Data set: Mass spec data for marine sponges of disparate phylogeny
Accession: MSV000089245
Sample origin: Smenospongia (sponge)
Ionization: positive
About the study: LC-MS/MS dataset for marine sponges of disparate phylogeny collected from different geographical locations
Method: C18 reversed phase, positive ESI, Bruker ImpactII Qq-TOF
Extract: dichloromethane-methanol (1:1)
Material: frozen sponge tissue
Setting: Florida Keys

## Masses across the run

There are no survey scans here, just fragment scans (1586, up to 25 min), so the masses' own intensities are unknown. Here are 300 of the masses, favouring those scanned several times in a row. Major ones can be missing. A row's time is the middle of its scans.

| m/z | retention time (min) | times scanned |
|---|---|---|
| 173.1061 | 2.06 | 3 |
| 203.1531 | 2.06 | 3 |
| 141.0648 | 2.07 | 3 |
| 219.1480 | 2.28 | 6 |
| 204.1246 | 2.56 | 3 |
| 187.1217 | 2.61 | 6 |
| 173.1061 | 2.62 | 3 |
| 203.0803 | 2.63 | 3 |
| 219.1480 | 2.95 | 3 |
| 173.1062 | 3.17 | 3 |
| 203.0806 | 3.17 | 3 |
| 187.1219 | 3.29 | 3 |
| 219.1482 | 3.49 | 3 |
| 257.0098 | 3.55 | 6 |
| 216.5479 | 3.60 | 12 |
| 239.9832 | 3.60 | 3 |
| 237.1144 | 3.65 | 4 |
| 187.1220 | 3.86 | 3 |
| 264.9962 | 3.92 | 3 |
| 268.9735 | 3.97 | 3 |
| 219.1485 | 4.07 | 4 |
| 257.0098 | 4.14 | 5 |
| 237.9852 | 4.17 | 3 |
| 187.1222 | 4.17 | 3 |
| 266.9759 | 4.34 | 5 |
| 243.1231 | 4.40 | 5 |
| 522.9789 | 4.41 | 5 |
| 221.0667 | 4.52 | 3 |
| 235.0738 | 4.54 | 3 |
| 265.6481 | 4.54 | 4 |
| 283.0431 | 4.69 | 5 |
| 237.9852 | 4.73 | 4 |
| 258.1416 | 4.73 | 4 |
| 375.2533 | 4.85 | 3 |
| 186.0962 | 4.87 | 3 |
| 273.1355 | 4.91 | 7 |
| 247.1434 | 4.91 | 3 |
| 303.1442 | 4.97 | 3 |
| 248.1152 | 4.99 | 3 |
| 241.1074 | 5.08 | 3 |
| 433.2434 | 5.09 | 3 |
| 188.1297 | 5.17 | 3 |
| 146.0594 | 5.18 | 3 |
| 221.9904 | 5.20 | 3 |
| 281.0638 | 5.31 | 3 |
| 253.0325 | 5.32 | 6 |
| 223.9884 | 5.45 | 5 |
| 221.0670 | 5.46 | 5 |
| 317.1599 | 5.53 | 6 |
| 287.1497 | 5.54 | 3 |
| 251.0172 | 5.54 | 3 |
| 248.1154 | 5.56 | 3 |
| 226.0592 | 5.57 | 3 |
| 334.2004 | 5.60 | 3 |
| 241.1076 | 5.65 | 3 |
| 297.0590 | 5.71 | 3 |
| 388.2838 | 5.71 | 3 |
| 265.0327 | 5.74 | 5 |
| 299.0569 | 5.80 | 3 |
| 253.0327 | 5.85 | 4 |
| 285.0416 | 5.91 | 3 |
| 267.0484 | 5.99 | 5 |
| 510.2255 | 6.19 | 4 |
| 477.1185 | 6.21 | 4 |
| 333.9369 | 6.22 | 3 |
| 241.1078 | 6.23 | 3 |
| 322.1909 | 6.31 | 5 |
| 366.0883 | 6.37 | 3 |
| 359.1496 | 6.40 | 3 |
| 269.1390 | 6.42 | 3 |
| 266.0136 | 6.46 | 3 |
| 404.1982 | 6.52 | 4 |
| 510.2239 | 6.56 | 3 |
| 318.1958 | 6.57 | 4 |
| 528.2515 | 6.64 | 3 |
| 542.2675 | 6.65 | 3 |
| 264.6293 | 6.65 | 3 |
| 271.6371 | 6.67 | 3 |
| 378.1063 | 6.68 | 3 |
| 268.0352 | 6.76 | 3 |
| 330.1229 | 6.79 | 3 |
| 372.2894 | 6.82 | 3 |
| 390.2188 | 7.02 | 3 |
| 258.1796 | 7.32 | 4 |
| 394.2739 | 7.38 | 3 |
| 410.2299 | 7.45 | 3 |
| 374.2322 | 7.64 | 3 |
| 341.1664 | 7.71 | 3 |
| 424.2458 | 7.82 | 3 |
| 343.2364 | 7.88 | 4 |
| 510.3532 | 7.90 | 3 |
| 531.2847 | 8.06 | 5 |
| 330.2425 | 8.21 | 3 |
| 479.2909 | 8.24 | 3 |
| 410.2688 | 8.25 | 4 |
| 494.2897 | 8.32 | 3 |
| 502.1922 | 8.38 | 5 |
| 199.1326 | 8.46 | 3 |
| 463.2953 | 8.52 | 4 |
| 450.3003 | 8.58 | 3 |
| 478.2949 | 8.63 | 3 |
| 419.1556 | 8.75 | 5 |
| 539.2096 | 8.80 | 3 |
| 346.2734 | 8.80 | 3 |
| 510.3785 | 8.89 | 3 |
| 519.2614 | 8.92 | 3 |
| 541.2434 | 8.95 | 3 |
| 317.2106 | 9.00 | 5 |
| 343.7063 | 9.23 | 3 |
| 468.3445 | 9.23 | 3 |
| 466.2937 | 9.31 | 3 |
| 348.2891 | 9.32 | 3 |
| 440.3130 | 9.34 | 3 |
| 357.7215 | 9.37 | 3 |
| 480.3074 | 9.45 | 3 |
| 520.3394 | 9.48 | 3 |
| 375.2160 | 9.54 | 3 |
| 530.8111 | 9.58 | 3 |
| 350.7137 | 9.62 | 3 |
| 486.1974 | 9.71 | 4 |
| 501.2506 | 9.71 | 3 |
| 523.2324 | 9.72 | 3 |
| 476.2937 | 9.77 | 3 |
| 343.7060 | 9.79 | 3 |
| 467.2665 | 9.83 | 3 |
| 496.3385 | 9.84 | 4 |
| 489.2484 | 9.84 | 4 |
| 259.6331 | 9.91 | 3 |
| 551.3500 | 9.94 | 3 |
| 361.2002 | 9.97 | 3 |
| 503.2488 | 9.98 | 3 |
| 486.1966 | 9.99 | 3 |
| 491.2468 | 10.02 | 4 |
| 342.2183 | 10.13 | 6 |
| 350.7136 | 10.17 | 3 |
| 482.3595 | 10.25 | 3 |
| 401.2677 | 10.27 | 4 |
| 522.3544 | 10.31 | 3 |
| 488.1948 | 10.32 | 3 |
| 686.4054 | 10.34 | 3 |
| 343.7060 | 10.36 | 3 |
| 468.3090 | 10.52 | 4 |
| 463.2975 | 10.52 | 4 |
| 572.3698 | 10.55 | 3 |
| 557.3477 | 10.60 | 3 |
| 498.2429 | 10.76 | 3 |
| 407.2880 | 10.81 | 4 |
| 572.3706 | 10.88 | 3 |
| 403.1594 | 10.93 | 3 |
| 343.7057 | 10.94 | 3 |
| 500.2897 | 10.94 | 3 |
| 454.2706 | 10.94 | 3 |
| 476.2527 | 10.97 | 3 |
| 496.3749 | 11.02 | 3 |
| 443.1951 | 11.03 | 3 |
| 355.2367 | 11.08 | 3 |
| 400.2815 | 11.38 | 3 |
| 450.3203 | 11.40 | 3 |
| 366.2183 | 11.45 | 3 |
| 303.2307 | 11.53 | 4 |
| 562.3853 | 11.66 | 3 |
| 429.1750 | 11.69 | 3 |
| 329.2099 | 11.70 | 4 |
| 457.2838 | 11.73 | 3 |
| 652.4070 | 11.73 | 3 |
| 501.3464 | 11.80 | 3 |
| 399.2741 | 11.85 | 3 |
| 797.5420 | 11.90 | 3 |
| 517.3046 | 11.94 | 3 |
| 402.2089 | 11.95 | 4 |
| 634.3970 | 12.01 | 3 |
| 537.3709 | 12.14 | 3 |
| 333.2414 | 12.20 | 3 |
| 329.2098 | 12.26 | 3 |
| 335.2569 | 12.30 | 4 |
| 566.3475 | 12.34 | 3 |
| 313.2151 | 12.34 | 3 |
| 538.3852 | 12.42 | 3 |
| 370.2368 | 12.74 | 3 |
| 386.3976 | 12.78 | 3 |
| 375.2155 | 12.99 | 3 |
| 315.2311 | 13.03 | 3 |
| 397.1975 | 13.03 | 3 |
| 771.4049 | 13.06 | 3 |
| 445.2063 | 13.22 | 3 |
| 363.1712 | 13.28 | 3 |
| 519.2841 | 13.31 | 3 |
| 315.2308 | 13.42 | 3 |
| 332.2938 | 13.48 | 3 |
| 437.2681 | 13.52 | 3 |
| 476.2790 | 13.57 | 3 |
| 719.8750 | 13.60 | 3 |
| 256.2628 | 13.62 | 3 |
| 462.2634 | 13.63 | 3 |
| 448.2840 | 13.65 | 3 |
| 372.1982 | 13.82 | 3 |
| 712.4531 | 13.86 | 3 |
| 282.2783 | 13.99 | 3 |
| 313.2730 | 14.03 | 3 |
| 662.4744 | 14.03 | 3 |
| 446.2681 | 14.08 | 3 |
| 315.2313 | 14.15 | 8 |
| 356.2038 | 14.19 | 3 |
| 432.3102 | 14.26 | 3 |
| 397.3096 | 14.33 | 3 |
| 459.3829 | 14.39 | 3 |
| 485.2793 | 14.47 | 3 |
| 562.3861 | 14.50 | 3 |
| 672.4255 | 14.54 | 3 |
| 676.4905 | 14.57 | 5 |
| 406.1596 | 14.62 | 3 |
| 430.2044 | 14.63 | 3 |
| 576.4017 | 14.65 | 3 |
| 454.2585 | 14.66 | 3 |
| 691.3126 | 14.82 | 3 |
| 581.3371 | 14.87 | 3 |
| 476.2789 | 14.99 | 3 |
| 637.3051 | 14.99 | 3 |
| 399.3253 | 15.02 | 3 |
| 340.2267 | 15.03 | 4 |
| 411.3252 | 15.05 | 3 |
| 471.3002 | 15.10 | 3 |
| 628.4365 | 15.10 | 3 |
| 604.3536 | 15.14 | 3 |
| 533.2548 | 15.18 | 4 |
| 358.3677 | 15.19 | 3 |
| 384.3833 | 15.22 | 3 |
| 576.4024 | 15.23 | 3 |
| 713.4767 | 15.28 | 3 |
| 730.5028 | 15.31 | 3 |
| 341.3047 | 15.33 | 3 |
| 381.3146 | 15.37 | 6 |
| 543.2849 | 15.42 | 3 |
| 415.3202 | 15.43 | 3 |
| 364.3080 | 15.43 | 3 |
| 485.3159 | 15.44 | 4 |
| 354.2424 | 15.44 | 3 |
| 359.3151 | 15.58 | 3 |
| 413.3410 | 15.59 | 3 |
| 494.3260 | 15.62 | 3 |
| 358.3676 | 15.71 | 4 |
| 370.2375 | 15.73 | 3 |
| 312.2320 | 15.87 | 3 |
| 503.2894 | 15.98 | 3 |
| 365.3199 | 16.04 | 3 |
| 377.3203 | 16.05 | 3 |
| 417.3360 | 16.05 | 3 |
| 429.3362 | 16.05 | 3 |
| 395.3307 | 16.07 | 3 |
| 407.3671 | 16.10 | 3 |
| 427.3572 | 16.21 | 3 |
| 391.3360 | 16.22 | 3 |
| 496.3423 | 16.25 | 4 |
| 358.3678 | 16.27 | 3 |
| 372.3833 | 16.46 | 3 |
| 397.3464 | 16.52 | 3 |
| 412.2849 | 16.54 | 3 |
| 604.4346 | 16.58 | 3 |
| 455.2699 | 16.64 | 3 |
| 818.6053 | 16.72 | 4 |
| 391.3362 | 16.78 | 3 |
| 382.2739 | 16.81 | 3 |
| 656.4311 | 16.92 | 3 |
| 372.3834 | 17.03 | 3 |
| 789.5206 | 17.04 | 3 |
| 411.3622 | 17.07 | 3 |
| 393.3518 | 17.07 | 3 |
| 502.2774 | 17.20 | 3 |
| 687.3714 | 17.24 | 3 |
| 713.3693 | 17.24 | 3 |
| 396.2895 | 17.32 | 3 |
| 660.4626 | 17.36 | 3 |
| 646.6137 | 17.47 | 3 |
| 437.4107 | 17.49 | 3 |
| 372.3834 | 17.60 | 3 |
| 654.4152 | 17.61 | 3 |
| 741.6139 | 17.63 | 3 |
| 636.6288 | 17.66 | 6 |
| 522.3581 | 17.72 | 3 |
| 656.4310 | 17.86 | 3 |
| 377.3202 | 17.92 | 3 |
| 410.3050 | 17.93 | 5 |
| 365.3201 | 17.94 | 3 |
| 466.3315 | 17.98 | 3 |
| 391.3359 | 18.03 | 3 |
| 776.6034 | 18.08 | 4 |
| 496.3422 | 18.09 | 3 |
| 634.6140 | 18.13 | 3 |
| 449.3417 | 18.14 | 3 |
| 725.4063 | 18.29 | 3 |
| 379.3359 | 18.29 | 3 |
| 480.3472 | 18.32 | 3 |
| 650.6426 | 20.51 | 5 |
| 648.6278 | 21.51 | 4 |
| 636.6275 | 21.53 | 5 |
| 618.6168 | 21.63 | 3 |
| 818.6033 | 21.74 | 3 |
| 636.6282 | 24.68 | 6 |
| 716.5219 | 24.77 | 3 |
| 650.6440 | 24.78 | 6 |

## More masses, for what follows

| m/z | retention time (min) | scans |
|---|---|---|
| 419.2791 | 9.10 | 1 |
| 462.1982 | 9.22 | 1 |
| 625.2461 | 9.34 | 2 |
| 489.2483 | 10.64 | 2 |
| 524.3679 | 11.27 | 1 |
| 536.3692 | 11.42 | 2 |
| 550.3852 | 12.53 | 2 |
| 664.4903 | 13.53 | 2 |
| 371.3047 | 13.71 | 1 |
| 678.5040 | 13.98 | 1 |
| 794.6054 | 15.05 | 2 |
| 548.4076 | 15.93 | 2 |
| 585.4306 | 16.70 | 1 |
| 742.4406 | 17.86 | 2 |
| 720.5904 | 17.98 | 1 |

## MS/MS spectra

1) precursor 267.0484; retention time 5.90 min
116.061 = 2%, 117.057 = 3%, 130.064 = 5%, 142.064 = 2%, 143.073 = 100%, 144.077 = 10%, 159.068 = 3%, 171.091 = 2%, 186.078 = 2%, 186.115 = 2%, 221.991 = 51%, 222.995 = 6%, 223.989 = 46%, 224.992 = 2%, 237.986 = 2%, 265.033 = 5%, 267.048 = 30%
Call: Tentatively 5-Bromo-DMT, CN(C)CCc1c[nH]c2ccc(Br)cc12 or a related isomer (C12H15BrN2, [M+H]+). Confidence 0.51.
Peak formulas, by exact mass: 267.048 = C12H16BrN2+ (precursor) | 221.991 = C10H9BrN+ loss of C2H7N | 143.073 = C10H9N+• | 130.064 = C9H8N+
Ranked candidates for C12H15BrN2 [M+H]+: 5-Bromo-DMT, CN(C)CCc1c[nH]c2ccc(Br)cc12: 0.37 | 2-(6-bromo-1H-indol-3-yl)-N,N-dimethylethanamine, CN(C)CCc1c[nH]c2cc(Br)ccc12: 0.07 | 2-(4-bromo-1H-indol-3-yl)-N,N-dimethylethanamine, CN(C)CCc1c[nH]c2cccc(Br)c12: 0.03 | other: 0.53

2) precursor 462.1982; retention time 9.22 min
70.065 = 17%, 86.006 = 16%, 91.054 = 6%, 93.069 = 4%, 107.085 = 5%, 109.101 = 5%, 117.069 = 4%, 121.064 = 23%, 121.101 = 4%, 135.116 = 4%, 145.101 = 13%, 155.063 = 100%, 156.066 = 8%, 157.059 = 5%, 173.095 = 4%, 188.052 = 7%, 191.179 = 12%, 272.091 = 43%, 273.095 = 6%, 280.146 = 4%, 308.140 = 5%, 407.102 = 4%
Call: Likely C#CCCCC(=CCl)CCC(C)C(=O)N=C(C(=O)N1CCCC1c1nccs1)C(C)C (C24H32ClN3O2S, [M+H]+). Confidence 0.77.
Peak formulas, by exact mass: 188.052 = C11H10NS+ | 173.095 = C12H13O+ | 155.063 = C7H11N2S+ from *N1CCCC1c1nccs1 | 145.101 = C11H13+ | 135.116 = C10H15+ | 121.064 = C8H9O+ | 109.101 = C8H13+ | 107.085 = C8H11+ | 91.054 = C7H7+ | 86.006 = C3H4NS+ | 70.065 = C4H8N+ pyrrolinium (proline/pyrrolidine immonium)
Ranked candidates for C24H32ClN3O2S [M+H]+: C#CCCCC(=CCl)CCC(C)C(=O)N=C(C(=O)N1CCCC1c1nccs1)C(C)C: 0.77 | other: 0.23

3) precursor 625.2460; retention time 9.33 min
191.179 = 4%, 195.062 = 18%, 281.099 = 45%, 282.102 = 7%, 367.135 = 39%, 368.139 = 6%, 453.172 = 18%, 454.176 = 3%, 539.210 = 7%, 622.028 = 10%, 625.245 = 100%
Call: Tentatively CC1CC(=O)OC(C)CC(=O)OC(C)CC(=O)OC(C)CC(=O)OC(C)CC(=O)OC(C)CC(=O)OC(C)CC(=O)O1 (C28H42O14, [M+Na]+). Confidence 0.59.
Peak formulas, by exact mass: 625.245 = C28H42NaO14+ (precursor) | 367.135 = C16H24NaO8+ | 281.099 = C12H18NaO6+ | 195.062 = C8H12NaO4+
Ranked candidates for C28H42O14 [M+Na]+: CC1CC(=O)OC(C)CC(=O)OC(C)CC(=O)OC(C)CC(=O)OC(C)CC(=O)OC(C)CC(=O)OC(C)CC(=O)O1: 0.59 | CCC1OC(=O)C(CC)OC(=O)C(CC)OC(=O)C(CC)OC(=O)C(CC)OC(=O)C(CC)OC(=O)C(CC)OC1=O: 0.06 | other: 0.35

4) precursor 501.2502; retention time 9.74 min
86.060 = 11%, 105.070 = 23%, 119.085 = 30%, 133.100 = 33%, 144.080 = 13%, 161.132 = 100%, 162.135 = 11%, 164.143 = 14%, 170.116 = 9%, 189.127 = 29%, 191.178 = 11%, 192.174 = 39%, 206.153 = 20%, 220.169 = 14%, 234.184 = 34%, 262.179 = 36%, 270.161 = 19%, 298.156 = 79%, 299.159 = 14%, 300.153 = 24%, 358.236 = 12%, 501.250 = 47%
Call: C28H37ClN2O4, [M+H]+, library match (level 2). SMILES COC1=CC(=O)N(C(=O)C(C)=CC(C)CCC(=CCl)CCCN(C)C(C)=O)C1Cc1ccccc1.
Peak formulas, by exact mass: 501.250 = C28H38ClN2O4+ (precursor) | 298.156 = C16H25ClNO2+ from *C(=O)C(C)=CC(C)CCC(=CCl)CCCN(C)C(C)=O | 270.161 = C15H25ClNO+ from *C(C)=CC(C)CCC(=CCl)CCCN(C)C(C)=O | 262.179 = C16H24NO2+ | 234.184 = C15H24NO+ | 220.169 = C14H22NO+ | 206.153 = C13H20NO+ | 192.174 = C13H22N+ | 189.127 = C13H17O+ | 164.143 = C11H18N+ | 161.132 = C12H17+ | 133.100 = C10H13+ | 119.085 = C9H11+ | 105.070 = C8H9+ | 86.060 = C4H8NO+ from *CN(C)C(C)=O

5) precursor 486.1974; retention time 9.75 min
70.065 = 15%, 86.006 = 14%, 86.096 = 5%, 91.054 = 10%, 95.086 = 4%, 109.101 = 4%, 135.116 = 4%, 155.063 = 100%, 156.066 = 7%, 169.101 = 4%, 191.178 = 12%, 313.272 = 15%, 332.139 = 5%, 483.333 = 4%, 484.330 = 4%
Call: Likely CC(=CCC(=CCl)Cc1ccccc1)C(=O)NC(C(=O)N1CCCC1c1nccs1)C(C)C (C26H32ClN3O2S, [M+H]+). Confidence 0.76.
Peak formulas, by exact mass: 155.063 = C7H11N2S+ from *N1CCCC1c1nccs1 | 109.101 = C8H13+ | 91.054 = C7H7+ benzyl/tropylium | 86.096 = C5H12N+ | 86.006 = C3H4NS+ | 70.065 = C4H8N+ pyrrolinium (proline/pyrrolidine immonium)
Ranked candidates for C26H32ClN3O2S [M+H]+: CC(=CCC(=CCl)Cc1ccccc1)C(=O)NC(C(=O)N1CCCC1c1nccs1)C(C)C: 0.76 | other: 0.24

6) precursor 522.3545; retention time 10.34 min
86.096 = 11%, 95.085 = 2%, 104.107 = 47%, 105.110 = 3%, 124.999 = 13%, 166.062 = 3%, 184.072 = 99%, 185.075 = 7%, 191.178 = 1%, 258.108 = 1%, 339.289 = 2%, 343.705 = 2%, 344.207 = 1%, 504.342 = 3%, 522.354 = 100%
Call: Level 3: LPC 18:1 | C26H52NO7P | [M+H]+.
Peak formulas, by exact mass: 522.354 = C26H53NO7P+ (precursor) | 184.072 = C5H15NO4P+ | 124.999 = C2H6O4P+ | 104.107 = C5H14NO+ | 86.096 = C5H12N+

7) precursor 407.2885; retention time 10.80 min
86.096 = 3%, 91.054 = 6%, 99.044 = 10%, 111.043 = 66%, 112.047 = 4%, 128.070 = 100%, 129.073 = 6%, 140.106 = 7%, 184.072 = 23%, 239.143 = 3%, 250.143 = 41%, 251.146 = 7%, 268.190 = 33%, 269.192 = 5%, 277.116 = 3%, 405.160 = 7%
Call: Likely Ypaoamide B, COC(=CC(=O)N1C(=O)C=CC1CC(C)C)CCNC(=O)CCCCC(C)(C)C (C23H38N2O4, [M+H]+). Confidence 0.74.
Peak formulas, by exact mass: 268.190 = C15H26NO3+ from *C(=O)C=C(CCNC(=O)CCCCC(C)(C)C)OC | 250.143 = C14H20NO3+ from *CCC(=CC(=O)N1C(=O)C=CC1CC(C)C)OC | 140.106 = C8H14NO+ from *N1C(=O)C=CC1CC(C)C | 128.070 = C6H10NO2+ | 111.043 = C6H7O2+ | 99.044 = C5H7O2+ | 91.054 = C7H7+
Ranked candidates for C23H38N2O4 [M+H]+: Ypaoamide B, COC(=CC(=O)N1C(=O)C=CC1CC(C)C)CCNC(=O)CCCCC(C)(C)C: 0.74 | other: 0.26

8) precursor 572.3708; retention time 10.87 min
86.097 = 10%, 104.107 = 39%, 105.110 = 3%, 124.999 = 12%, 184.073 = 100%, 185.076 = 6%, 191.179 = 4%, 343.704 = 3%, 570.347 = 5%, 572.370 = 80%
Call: Fragments are those of a lysophosphatidylcholine. Mass fits LPC 22:4, C30H54NO7P, as [M+H]+.
Peak formulas, by exact mass: 572.370 = C30H55NO7P+ (precursor) | 184.073 = C5H15NO4P+ | 124.999 = C2H6O4P+ | 104.107 = C5H14NO+ | 86.097 = C5H12N+

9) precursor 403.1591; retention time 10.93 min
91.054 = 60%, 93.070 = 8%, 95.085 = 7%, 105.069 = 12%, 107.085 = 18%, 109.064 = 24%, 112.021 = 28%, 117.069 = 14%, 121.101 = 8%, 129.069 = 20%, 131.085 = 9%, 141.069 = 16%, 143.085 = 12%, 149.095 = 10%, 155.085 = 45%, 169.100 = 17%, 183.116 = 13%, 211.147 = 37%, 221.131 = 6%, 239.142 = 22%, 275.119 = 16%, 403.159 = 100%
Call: Tentatively Isoconulothiazole B, CC(=CC(C)CCC(=CCl)Cc1ccccc1)C(=O)NC(C)c1nccs1 (C22H27ClN2OS, [M+H]+). Confidence 0.60.
Peak formulas, by exact mass: 403.159 = C22H28ClN2OS+ (precursor) | 275.119 = C17H20ClO+ | 239.142 = C17H19O+ | 221.131 = C17H17+ | 211.147 = C16H19+ | 183.116 = C14H15+ | 169.100 = C13H13+ | 155.085 = C12H11+ | 149.095 = C10H13O+ | 143.085 = C11H11+ | 141.069 = C11H9+ | 131.085 = C10H11+ | 129.069 = C10H9+ | 121.101 = C9H13+ | 117.069 = C9H9+ | 112.021 = C5H6NS+ | 109.064 = C7H9O+ | 107.085 = C8H11+ | 105.069 = C8H9+ | 95.085 = C7H11+ | 93.070 = C7H9+ | 91.054 = C7H7+
Ranked candidates for C22H27ClN2OS [M+H]+: Isoconulothiazole B, CC(=CC(C)CCC(=CCl)Cc1ccccc1)C(=O)NC(C)c1nccs1: 0.60 | other: 0.40

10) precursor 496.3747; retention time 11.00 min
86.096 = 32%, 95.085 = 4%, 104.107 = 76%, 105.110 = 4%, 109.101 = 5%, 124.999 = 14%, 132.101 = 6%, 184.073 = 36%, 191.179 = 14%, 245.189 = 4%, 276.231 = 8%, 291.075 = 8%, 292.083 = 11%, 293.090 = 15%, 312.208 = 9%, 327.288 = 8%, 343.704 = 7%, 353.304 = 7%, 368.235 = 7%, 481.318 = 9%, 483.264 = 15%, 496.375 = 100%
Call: Tentatively the lipid LPC O-17:0 (C25H54NO6P, [M+H]+). Confidence 0.61.
Peak formulas, by exact mass: 496.375 = C25H55NO6P+ (precursor) | 353.304 = C22H41O3+ | 327.288 = C20H39O3+ | 245.189 = C17H25O+ | 184.073 = C5H15NO4P+ | 132.101 = C6H14NO2+ | 124.999 = C2H6O4P+ | 109.101 = C8H13+ | 104.107 = C5H14NO+ | 95.085 = C7H11+ | 86.096 = C5H12N+

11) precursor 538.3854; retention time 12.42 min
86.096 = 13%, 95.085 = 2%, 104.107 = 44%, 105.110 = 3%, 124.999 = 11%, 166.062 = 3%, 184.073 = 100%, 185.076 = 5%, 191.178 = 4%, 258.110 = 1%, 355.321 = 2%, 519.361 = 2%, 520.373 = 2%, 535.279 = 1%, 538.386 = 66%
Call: [M+H]+ of LPC 19:0, C27H56NO7P (rule-based lipid annotation).
Peak formulas, by exact mass: 538.386 = C27H57NO7P+ (precursor) | 184.073 = C5H15NO4P+ | 124.999 = C2H6O4P+ | 104.107 = C5H14NO+ | 86.096 = C5H12N+

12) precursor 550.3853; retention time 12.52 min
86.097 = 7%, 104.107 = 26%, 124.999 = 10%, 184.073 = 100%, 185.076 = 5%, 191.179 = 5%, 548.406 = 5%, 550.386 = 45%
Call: [M+H]+ of LPC 20:1, C28H56NO7P (rule-based lipid annotation).
Peak formulas, by exact mass: 550.386 = C28H57NO7P+ (precursor) | 184.073 = C5H15NO4P+ | 124.999 = C2H6O4P+ | 104.107 = C5H14NO+ | 86.097 = C5H12N+

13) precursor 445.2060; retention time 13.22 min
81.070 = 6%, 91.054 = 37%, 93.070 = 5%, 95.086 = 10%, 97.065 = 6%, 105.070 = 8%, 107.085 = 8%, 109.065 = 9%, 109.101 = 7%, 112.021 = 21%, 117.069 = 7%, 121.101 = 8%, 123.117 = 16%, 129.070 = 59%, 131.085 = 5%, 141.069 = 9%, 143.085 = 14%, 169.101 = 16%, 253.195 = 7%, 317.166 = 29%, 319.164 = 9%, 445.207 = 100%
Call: Tentatively Conulothiazole C, CC(=CC(C)CC(C)CCC(=CCl)Cc1ccccc1)C(=O)NC(C)c1nccs1 (C25H33ClN2OS, [M+H]+). Confidence 0.59.
Peak formulas, by exact mass: 445.207 = C25H34ClN2OS+ (precursor) | 253.195 = C19H25+ | 169.101 = C13H13+ | 143.085 = C11H11+ | 141.069 = C11H9+ | 131.085 = C10H11+ | 129.070 = C10H9+ | 123.117 = C9H15+ | 121.101 = C9H13+ | 117.069 = C9H9+ | 112.021 = C5H6NS+ | 109.101 = C8H13+ | 109.065 = C7H9O+ | 107.085 = C8H11+ | 105.070 = C8H9+ | 97.065 = C6H9O+ | 95.086 = C7H11+ | 93.070 = C7H9+ | 91.054 = C7H7+ | 81.070 = C6H9+
Ranked candidates for C25H33ClN2OS [M+H]+: Conulothiazole C, CC(=CC(C)CC(C)CCC(=CCl)Cc1ccccc1)C(=O)NC(C)c1nccs1: 0.59 | other: 0.41

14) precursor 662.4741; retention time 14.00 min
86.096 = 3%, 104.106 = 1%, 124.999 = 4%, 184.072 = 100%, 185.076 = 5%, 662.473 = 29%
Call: Level 3: PC 27:1 | C35H68NO8P | [M+H]+.
Peak formulas, by exact mass: 662.473 = C35H69NO8P+ (precursor) | 184.072 = C5H15NO4P+

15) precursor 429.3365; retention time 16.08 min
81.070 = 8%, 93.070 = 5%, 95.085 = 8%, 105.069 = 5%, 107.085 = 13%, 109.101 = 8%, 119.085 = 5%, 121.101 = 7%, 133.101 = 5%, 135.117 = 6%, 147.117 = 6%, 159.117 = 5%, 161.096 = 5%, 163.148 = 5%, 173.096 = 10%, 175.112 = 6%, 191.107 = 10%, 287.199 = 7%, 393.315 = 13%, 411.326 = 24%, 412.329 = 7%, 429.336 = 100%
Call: Formula C28H44O3, ion [M+H]+. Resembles Ergosterol peroxide (C1CC2(C)C(C(C)C=CC(C)C(C)C)CCC2C23C=CC4(CC(O)CCC4(C)C12)OO3) but not peak for peak; possibly an isomer.
Peak formulas, by exact mass: 429.336 = C28H45O3+ (precursor) | 411.326 = C28H43O2+ loss of H2O | 393.315 = C28H41O+ loss of 2 H2O | 287.199 = C19H27O2+ | 191.107 = C12H15O2+ | 175.112 = C12H15O+ | 173.096 = C12H13O+ | 163.148 = C12H19+ | 161.096 = C11H13O+ | 159.117 = C12H15+ | 147.117 = C11H15+ | 135.117 = C10H15+ | 133.101 = C10H13+ | 121.101 = C9H13+ | 119.085 = C9H11+ | 109.101 = C8H13+ | 107.085 = C8H11+ | 105.069 = C8H9+ | 95.085 = C7H11+

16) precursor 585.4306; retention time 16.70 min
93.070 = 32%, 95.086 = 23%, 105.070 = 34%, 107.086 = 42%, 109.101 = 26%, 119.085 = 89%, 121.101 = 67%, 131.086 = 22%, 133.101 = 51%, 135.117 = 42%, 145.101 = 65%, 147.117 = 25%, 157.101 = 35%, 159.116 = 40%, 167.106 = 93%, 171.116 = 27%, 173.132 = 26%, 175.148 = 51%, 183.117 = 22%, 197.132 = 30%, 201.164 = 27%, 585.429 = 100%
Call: Tentatively Antheraxanthin, CC(C=CC=C(C)C=CC1=C(C)CC(O)CC1(C)C)=CC=CC=C(C)C=CC=C(C)C=CC12OC1(C)CC(O)CC2(C)C (C40H56O3, [M+H]+). Confidence 0.51.
Peak formulas, by exact mass: 585.429 = C40H57O3+ (precursor) | 201.164 = C15H21+ | 197.132 = C15H17+ | 183.117 = C14H15+ | 175.148 = C13H19+ | 173.132 = C13H17+ | 171.116 = C13H15+ | 167.106 = C10H15O2+ | 159.116 = C12H15+ | 157.101 = C12H13+ | 147.117 = C11H15+ | 145.101 = C11H13+ | 135.117 = C10H15+ | 133.101 = C10H13+ | 131.086 = C10H11+ | 121.101 = C9H13+ | 119.085 = C9H11+ | 109.101 = C8H13+ | 107.086 = C8H11+ | 105.070 = C8H9+ | 95.086 = C7H11+ | 93.070 = C7H9+
Ranked candidates for C40H56O3 [M+H]+: Antheraxanthin, CC(C=CC=C(C)C=CC1=C(C)CC(O)CC1(C)C)=CC=CC=C(C)C=CC=C(C)C=CC12OC1(C)CC(O)CC2(C)C: 0.51 | Flavoxanthin, CC(C=CC=C(C)C=CC1C(C)=CC(O)CC1(C)C)=CC=CC=C(C)C=CC=C(C)C1C=C2C(C)(C)CC(O)CC2(C)O1: 0.14 | CC(C=CC=C(C)C=CC1C(C)=CC(O)CC1(C)C)=CC=CC=C(C)C=CC=C(C)C=CC1(O)C(C)=CC(O)CC1(C)C: 0.07 | other: 0.28

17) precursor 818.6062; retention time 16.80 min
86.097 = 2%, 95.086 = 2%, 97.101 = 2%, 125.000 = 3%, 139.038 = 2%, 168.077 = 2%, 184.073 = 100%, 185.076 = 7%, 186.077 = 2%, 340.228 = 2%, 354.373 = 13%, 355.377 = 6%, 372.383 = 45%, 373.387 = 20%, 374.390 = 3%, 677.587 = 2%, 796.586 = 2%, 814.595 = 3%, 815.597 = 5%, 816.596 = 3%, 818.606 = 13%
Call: Level 3: PC O-40:7 | C48H84NO7P | [M+H]+.
Peak formulas, by exact mass: 818.606 = C48H85NO7P+ (precursor) | 372.383 = C23H50NO2+ | 354.373 = C23H48NO+ | 184.073 = C5H15NO4P+

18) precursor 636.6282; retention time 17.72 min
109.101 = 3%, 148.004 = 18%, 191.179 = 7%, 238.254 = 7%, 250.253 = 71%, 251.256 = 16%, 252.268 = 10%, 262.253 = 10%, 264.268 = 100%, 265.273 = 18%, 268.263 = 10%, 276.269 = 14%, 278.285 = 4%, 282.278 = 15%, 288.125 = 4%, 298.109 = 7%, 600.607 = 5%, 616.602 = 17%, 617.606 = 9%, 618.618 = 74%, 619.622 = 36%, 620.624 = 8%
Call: ceramide; Cer 41:1;O2; C41H81NO3; [M+H]+.
Peak formulas, by exact mass: 618.618 = C41H80NO2+ loss of H2O | 600.607 = C41H78NO+ loss of 2 H2O | 282.278 = C18H36NO+ | 276.269 = C19H34N+ | 268.263 = C17H34NO+ | 264.268 = C18H34N+ | 262.253 = C18H32N+ | 252.268 = C17H34N+ | 250.253 = C17H32N+

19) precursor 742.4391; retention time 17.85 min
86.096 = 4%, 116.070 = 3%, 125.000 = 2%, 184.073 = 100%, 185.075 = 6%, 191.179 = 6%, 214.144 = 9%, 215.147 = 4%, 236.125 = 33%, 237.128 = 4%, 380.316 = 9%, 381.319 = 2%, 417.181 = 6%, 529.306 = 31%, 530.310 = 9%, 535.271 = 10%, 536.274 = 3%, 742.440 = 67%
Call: PC 34:10, C42H64NO8P, [M+H]+; phosphatidylcholine by its class-specific fragments.
Peak formulas, by exact mass: 742.440 = C42H65NO8P+ (precursor) | 529.306 = C31H46O5P+ | 417.181 = C23H30O5P+ | 380.316 = C23H42NO3+ | 214.144 = C11H20NO3+ | 184.073 = C5H15NO4P+

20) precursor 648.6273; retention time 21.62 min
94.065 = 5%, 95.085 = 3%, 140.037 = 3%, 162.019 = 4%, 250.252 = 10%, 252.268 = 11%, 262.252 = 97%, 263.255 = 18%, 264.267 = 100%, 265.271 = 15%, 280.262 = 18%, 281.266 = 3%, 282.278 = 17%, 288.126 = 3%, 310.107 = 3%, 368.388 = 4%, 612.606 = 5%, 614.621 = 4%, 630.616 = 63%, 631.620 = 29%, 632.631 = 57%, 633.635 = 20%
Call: ceramide; Cer 42:2;O2; C42H81NO3; [M+H]+.
Peak formulas, by exact mass: 630.616 = C42H80NO2+ loss of H2O | 612.606 = C42H78NO+ loss of 2 H2O | 368.388 = C24H50NO+ | 282.278 = C18H36NO+ | 280.262 = C18H34NO+ | 264.267 = C18H34N+ | 262.252 = C18H32N+ | 252.268 = C17H34N+ | 250.252 = C17H32N+ | 94.065 = C6H8N+

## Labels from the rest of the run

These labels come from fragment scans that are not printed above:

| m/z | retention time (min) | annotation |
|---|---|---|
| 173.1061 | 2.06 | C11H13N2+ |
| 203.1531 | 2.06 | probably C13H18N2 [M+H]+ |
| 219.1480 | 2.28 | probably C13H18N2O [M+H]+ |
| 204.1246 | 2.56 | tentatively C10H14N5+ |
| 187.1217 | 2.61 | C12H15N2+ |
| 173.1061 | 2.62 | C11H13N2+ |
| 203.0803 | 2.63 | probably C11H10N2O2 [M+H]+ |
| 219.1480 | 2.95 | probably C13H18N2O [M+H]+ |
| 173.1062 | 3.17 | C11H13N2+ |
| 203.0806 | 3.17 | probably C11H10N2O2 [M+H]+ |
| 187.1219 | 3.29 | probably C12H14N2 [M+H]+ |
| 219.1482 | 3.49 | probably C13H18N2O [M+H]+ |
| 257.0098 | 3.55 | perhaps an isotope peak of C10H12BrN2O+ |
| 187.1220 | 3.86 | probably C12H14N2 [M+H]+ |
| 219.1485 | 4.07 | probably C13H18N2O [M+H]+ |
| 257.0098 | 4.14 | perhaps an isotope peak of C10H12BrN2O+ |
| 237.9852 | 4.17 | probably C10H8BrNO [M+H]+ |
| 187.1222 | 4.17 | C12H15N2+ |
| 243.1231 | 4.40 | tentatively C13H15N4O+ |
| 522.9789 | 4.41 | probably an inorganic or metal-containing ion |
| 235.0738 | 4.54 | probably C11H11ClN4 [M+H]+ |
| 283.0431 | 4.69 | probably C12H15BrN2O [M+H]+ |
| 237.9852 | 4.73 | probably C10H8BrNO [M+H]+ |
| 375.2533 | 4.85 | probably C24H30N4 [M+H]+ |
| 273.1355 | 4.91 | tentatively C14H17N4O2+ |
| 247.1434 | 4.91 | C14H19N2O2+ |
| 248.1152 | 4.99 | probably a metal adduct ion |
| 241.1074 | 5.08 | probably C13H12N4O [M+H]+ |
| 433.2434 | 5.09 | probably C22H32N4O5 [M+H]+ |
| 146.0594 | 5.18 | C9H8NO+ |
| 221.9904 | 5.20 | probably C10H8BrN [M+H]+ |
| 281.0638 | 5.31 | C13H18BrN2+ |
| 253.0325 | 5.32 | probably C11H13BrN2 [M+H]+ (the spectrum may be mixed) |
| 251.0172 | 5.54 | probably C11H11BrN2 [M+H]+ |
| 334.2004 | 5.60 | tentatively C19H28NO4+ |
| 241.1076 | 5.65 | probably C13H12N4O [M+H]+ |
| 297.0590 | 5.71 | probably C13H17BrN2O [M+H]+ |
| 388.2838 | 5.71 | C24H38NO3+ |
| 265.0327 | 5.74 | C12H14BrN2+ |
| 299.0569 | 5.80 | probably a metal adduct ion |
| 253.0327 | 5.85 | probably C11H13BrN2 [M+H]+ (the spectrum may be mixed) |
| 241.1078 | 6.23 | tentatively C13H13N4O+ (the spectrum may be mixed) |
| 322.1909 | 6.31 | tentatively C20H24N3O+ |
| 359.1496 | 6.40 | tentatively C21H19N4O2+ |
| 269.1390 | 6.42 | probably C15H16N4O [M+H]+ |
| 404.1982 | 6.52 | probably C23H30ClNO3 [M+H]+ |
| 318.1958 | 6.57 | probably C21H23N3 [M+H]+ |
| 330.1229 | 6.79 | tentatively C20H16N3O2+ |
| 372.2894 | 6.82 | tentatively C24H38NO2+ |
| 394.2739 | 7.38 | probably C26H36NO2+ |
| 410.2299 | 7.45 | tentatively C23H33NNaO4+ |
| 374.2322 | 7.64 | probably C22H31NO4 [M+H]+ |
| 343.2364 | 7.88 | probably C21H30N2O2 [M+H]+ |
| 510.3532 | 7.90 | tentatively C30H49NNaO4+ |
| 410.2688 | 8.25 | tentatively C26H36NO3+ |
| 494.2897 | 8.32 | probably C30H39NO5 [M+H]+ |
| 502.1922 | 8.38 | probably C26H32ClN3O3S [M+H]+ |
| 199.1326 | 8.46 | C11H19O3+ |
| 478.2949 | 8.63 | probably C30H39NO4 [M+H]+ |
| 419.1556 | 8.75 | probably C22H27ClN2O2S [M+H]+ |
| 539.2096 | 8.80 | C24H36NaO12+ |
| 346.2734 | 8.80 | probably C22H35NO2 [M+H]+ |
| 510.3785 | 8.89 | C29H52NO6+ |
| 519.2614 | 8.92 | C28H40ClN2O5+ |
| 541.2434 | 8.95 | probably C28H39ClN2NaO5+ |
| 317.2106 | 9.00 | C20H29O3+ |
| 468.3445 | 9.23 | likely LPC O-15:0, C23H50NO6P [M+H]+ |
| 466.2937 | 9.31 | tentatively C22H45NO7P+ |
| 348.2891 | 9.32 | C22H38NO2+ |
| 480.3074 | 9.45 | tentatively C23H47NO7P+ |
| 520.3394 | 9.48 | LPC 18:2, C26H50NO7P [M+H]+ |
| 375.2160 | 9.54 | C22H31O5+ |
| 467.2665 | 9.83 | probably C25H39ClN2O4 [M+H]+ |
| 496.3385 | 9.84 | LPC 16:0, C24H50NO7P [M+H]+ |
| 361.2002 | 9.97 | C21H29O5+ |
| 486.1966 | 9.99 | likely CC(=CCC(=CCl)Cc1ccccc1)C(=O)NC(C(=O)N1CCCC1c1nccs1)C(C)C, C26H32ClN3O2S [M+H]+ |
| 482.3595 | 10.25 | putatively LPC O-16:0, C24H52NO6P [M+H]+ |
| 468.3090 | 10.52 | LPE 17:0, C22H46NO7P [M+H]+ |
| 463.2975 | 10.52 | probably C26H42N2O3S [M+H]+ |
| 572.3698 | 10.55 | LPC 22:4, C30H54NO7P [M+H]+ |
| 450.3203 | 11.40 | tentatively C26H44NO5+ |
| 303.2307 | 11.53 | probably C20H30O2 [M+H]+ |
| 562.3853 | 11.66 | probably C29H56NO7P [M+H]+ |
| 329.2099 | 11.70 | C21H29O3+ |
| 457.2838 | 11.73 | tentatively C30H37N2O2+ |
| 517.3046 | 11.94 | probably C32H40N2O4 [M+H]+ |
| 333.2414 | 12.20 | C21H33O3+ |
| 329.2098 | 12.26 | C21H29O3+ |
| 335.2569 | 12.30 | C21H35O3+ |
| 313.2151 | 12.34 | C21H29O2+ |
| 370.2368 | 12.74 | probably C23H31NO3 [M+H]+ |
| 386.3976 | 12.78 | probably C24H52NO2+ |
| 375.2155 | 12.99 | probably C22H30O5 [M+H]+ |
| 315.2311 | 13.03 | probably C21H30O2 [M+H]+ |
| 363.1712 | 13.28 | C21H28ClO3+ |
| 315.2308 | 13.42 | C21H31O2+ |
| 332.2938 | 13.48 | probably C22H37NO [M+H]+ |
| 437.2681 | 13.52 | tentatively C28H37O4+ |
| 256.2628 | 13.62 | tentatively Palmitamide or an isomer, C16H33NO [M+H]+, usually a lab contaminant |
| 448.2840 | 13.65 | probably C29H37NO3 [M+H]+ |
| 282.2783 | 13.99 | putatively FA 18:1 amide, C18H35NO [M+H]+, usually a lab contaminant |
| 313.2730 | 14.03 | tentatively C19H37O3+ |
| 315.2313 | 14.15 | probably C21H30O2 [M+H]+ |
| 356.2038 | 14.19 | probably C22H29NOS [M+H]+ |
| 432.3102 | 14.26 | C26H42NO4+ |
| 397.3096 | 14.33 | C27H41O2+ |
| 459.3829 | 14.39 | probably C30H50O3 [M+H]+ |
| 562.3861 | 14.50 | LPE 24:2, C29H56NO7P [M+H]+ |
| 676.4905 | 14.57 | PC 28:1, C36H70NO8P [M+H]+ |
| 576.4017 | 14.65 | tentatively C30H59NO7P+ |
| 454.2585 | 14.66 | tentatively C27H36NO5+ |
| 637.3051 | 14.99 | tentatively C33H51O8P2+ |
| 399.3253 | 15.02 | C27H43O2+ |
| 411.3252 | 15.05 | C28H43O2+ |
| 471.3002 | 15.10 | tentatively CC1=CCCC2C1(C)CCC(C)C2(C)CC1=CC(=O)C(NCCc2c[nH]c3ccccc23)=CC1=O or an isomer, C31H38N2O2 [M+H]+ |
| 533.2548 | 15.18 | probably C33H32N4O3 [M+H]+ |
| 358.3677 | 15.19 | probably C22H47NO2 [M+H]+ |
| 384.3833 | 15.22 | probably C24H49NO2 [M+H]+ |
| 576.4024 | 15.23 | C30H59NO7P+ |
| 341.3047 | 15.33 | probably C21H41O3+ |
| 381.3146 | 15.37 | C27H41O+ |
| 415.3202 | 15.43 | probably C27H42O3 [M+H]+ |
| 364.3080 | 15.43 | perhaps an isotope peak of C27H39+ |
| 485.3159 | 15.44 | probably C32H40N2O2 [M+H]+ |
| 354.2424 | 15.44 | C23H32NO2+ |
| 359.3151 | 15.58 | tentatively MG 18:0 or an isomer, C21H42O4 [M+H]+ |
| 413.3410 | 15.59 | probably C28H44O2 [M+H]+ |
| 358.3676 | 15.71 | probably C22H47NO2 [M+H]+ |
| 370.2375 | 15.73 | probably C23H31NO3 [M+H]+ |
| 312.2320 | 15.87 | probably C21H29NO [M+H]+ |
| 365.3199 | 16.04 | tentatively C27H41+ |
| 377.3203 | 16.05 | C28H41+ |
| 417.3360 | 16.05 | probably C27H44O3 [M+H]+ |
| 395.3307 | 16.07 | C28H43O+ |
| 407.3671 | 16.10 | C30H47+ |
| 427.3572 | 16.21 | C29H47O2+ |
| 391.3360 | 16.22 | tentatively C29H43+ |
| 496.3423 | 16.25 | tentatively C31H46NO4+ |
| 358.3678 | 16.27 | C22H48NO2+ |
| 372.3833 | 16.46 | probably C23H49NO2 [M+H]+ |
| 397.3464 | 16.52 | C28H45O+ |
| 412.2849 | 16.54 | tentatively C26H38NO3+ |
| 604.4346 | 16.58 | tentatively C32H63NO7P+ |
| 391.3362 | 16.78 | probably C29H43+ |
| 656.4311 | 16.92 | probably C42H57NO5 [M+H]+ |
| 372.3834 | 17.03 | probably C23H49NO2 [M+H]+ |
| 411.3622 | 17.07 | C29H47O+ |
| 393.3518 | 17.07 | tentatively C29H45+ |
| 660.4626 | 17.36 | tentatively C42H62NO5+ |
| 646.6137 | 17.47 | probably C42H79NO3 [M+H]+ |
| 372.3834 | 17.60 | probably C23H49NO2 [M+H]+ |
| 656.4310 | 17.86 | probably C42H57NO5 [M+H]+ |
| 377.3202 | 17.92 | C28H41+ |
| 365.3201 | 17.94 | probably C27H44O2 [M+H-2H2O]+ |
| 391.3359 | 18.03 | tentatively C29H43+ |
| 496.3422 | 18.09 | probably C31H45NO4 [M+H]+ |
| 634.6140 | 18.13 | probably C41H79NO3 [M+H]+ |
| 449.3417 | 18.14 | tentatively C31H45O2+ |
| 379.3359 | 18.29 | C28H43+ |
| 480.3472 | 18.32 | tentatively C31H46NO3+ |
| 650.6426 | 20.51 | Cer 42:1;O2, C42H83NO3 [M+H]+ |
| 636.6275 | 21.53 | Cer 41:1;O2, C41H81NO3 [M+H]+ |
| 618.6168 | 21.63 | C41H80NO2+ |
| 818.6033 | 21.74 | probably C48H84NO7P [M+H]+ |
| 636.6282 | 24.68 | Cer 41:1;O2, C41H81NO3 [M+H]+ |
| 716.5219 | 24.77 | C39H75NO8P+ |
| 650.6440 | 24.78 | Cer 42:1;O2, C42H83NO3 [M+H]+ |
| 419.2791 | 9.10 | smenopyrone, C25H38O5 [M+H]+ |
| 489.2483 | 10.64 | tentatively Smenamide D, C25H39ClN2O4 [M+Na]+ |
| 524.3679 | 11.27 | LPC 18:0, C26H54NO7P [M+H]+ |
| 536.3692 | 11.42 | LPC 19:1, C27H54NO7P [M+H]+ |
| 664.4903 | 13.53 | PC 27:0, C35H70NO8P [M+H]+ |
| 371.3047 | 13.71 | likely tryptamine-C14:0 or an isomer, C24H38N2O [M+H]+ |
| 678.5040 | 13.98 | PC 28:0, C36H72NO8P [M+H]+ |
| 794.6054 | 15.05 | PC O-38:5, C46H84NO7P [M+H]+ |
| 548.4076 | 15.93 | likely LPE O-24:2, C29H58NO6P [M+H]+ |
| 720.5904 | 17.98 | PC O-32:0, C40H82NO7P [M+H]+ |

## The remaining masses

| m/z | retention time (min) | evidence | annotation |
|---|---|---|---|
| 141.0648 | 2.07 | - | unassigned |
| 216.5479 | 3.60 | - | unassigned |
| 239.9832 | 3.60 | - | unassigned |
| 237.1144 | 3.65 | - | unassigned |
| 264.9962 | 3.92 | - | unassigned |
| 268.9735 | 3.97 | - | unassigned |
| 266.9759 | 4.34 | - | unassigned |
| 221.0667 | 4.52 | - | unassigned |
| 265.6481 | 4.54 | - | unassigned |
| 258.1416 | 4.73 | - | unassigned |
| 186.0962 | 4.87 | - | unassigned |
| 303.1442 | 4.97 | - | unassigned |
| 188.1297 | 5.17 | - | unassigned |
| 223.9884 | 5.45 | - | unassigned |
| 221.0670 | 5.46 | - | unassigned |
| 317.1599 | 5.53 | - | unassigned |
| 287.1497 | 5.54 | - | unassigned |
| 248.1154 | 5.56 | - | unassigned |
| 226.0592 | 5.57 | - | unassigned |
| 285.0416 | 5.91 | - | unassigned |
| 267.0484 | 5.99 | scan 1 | tentatively 5-Bromo-DMT or an isomer, C12H15BrN2 [M+H]+ |
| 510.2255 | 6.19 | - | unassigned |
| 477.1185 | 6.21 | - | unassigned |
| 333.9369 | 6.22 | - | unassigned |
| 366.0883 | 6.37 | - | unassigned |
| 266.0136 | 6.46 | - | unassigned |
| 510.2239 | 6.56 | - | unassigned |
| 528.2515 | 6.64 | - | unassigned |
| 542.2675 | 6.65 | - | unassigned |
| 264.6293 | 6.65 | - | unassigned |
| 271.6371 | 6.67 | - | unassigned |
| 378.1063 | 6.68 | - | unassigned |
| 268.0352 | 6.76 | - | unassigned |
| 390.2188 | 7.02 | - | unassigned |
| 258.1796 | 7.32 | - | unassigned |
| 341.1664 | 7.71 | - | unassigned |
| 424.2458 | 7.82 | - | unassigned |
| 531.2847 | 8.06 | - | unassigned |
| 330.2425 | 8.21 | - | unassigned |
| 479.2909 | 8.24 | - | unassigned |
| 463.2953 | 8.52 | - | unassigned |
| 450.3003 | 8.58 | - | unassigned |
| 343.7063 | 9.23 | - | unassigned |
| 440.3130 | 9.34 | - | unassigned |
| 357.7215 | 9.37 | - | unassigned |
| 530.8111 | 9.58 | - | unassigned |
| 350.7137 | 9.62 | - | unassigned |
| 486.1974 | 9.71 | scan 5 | likely CC(=CCC(=CCl)Cc1ccccc1)C(=O)NC(C(=O)N1CCCC1c1nccs1)C(C)C, C26H32ClN3O2S [M+H]+ |
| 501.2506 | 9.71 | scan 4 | putatively COC1=CC(=O)N(C(=O)C(C)=CC(C)CCC(=CCl)CCCN(C)C(C)=O)C1Cc1ccccc1, C28H37ClN2O4 [M+H]+ |
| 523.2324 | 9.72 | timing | probably [M+Na]+ of the molecule that gives 501.2506 (C28H37ClN2O4) |
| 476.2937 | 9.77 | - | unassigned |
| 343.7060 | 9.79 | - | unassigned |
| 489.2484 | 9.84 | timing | probably [M+Na]+ of the molecule that gives 467.2665 (C25H39ClN2O4) |
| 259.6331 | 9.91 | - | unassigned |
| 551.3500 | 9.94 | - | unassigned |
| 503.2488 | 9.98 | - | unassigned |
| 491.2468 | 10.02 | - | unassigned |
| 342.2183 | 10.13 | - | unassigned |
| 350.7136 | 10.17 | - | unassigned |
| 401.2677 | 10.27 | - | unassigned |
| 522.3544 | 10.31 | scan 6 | LPC 18:1, C26H52NO7P [M+H]+ |
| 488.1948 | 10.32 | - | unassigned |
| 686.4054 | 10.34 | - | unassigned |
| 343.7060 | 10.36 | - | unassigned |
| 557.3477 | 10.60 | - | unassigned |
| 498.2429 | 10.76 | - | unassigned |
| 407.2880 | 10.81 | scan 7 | likely Ypaoamide B, C23H38N2O4 [M+H]+ |
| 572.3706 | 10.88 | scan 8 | LPC 22:4, C30H54NO7P [M+H]+ |
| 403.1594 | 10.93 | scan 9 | tentatively Isoconulothiazole B, C22H27ClN2OS [M+H]+ |
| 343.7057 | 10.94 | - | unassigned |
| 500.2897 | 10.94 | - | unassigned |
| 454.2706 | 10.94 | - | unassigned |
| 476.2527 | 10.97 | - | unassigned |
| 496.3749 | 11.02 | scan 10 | tentatively LPC O-17:0, C25H54NO6P [M+H]+ |
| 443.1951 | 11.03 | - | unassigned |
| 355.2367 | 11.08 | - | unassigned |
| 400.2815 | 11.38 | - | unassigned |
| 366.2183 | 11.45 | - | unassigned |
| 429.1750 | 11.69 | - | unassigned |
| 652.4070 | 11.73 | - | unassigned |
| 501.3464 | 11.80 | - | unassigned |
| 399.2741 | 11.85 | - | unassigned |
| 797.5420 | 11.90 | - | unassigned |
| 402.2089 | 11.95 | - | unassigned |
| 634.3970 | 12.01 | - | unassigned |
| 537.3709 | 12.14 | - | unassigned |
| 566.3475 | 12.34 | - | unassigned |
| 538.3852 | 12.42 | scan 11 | LPC 19:0, C27H56NO7P [M+H]+ |
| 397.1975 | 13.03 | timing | probably [M+Na]+ of the molecule that gives 375.2155 (C22H30O5) |
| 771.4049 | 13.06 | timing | probably [2M+Na]+ of the molecule that gives 375.2155 (C22H30O5) |
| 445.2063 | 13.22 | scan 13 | tentatively Conulothiazole C, C25H33ClN2OS [M+H]+ |
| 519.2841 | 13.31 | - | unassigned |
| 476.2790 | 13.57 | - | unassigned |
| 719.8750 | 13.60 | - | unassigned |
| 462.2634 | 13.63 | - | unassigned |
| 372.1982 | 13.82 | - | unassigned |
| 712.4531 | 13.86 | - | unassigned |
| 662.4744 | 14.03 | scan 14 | PC 27:1, C35H68NO8P [M+H]+ |
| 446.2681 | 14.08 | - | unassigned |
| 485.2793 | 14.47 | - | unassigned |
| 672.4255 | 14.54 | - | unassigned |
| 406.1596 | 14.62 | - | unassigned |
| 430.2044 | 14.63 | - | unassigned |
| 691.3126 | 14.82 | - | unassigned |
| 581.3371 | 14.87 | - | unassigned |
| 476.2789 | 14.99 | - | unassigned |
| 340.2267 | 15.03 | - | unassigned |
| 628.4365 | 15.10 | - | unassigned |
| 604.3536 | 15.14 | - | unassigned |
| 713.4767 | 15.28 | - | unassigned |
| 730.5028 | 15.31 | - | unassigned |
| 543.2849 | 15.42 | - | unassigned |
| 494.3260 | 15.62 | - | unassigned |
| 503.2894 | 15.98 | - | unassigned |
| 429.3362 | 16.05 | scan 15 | tentatively Ergosterol peroxide or an isomer, C28H44O3 [M+H]+ |
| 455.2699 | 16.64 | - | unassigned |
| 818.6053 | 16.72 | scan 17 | PC O-40:7, C48H84NO7P [M+H]+ |
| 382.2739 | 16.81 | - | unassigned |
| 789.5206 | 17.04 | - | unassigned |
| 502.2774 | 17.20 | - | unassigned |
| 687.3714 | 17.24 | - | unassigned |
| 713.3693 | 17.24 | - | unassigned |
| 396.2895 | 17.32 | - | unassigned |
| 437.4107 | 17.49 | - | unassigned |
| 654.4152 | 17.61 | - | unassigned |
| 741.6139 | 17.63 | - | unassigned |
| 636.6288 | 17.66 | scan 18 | Cer 41:1;O2, C41H81NO3 [M+H]+ |
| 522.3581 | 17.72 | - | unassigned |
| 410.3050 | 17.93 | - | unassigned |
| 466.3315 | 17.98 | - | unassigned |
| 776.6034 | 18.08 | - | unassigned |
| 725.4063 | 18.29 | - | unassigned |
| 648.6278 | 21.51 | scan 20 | Cer 42:2;O2, C42H81NO3 [M+H]+ |
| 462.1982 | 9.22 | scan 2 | likely C#CCCCC(=CCl)CCC(C)C(=O)N=C(C(=O)N1CCCC1c1nccs1)C(C)C, C24H32ClN3O2S [M+H]+ |
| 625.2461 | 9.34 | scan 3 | tentatively CC1CC(=O)OC(C)CC(=O)OC(C)CC(=O)OC(C)CC(=O)OC(C)CC(=O)OC(C)CC(=O)OC(C)CC(=O)O1, C28H42O14 [M+Na]+, usually a lab contaminant |
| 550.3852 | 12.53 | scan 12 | LPC 20:1, C28H56NO7P [M+H]+ |
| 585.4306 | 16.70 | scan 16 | tentatively Antheraxanthin, C40H56O3 [M+H]+ |
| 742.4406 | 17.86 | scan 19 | PC 34:10, C42H64NO8P [M+H]+ |

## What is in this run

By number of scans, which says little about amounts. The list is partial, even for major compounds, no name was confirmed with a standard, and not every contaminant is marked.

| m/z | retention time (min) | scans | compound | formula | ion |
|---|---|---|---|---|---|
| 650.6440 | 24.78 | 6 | Cer 42:1;O2 | C42H83NO3 | [M+H]+ |
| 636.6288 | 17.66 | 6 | Cer 41:1;O2 | C41H81NO3 | [M+H]+ |
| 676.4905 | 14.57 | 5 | PC 28:1 | C36H70NO8P | [M+H]+ |
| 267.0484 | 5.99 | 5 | tentatively 5-Bromo-DMT or an isomer | C12H15BrN2 | [M+H]+ |
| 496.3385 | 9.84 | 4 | LPC 16:0 | C24H50NO7P | [M+H]+ |
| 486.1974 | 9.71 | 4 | likely CC(=CCC(=CCl)Cc1ccccc1)C(=O)NC(C(=O)N1CCCC1c1nccs1)C(C)C | C26H32ClN3O2S | [M+H]+ |
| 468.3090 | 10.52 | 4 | LPE 17:0 | C22H46NO7P | [M+H]+ |
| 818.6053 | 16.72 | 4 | PC O-40:7 | C48H84NO7P | [M+H]+ |
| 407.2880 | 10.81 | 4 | likely Ypaoamide B | C23H38N2O4 | [M+H]+ |
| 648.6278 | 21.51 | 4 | Cer 42:2;O2 | C42H81NO3 | [M+H]+ |
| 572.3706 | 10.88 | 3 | LPC 22:4 | C30H54NO7P | [M+H]+ |
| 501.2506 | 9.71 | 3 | putatively COC1=CC(=O)N(C(=O)C(C)=CC(C)CCC(=CCl)CCCN(C)C(C)=O)C1Cc1ccccc1 | C28H37ClN2O4 | [M+H]+ |
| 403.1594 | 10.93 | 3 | tentatively Isoconulothiazole B | C22H27ClN2OS | [M+H]+ |
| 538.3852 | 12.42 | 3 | LPC 19:0 | C27H56NO7P | [M+H]+ |
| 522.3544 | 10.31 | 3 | LPC 18:1 | C26H52NO7P | [M+H]+ |
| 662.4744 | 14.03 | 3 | PC 27:1 | C35H68NO8P | [M+H]+ |
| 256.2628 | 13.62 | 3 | tentatively Palmitamide or an isomer, usually a lab contaminant | C16H33NO | [M+H]+ |
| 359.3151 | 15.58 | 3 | tentatively MG 18:0 or an isomer | C21H42O4 | [M+H]+ |
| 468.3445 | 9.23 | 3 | likely LPC O-15:0 | C23H50NO6P | [M+H]+ |
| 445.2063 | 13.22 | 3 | tentatively Conulothiazole C | C25H33ClN2OS | [M+H]+ |
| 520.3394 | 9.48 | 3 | LPC 18:2 | C26H50NO7P | [M+H]+ |
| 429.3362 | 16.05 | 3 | tentatively Ergosterol peroxide or an isomer | C28H44O3 | [M+H]+ |
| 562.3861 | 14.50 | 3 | LPE 24:2 | C29H56NO7P | [M+H]+ |
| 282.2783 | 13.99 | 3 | putatively FA 18:1 amide, usually a lab contaminant | C18H35NO | [M+H]+ |
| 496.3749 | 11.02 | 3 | tentatively LPC O-17:0 | C25H54NO6P | [M+H]+ |
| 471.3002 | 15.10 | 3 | tentatively CC1=CCCC2C1(C)CCC(C)C2(C)CC1=CC(=O)C(NCCc2c[nH]c3ccccc23)=CC1=O or an isomer | C31H38N2O2 | [M+H]+ |
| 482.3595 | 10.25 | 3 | putatively LPC O-16:0 | C24H52NO6P | [M+H]+ |
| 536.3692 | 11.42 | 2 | LPC 19:1 | C27H54NO7P | [M+H]+ |
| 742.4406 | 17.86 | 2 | PC 34:10 | C42H64NO8P | [M+H]+ |
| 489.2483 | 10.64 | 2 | tentatively Smenamide D | C25H39ClN2O4 | [M+Na]+ |
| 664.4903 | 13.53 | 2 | PC 27:0 | C35H70NO8P | [M+H]+ |
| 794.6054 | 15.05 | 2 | PC O-38:5 | C46H84NO7P | [M+H]+ |
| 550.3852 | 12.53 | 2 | LPC 20:1 | C28H56NO7P | [M+H]+ |
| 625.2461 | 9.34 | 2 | tentatively CC1CC(=O)OC(C)CC(=O)OC(C)CC(=O)OC(C)CC(=O)OC(C)CC(=O)OC(C)CC(=O)OC(C)CC(=O)O1, usually a lab contaminant | C28H42O14 | [M+Na]+ |
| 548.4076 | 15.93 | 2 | likely LPE O-24:2 | C29H58NO6P | [M+H]+ |
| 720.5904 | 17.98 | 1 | PC O-32:0 | C40H82NO7P | [M+H]+ |
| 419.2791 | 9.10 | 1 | smenopyrone | C25H38O5 | [M+H]+ |
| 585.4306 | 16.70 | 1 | tentatively Antheraxanthin | C40H56O3 | [M+H]+ |
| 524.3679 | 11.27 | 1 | LPC 18:0 | C26H54NO7P | [M+H]+ |
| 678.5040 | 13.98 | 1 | PC 28:0 | C36H72NO8P | [M+H]+ |
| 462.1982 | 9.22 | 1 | likely C#CCCCC(=CCl)CCC(C)C(=O)N=C(C(=O)N1CCCC1c1nccs1)C(C)C | C24H32ClN3O2S | [M+H]+ |
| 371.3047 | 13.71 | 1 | likely tryptamine-C14:0 or an isomer | C24H38N2O | [M+H]+ |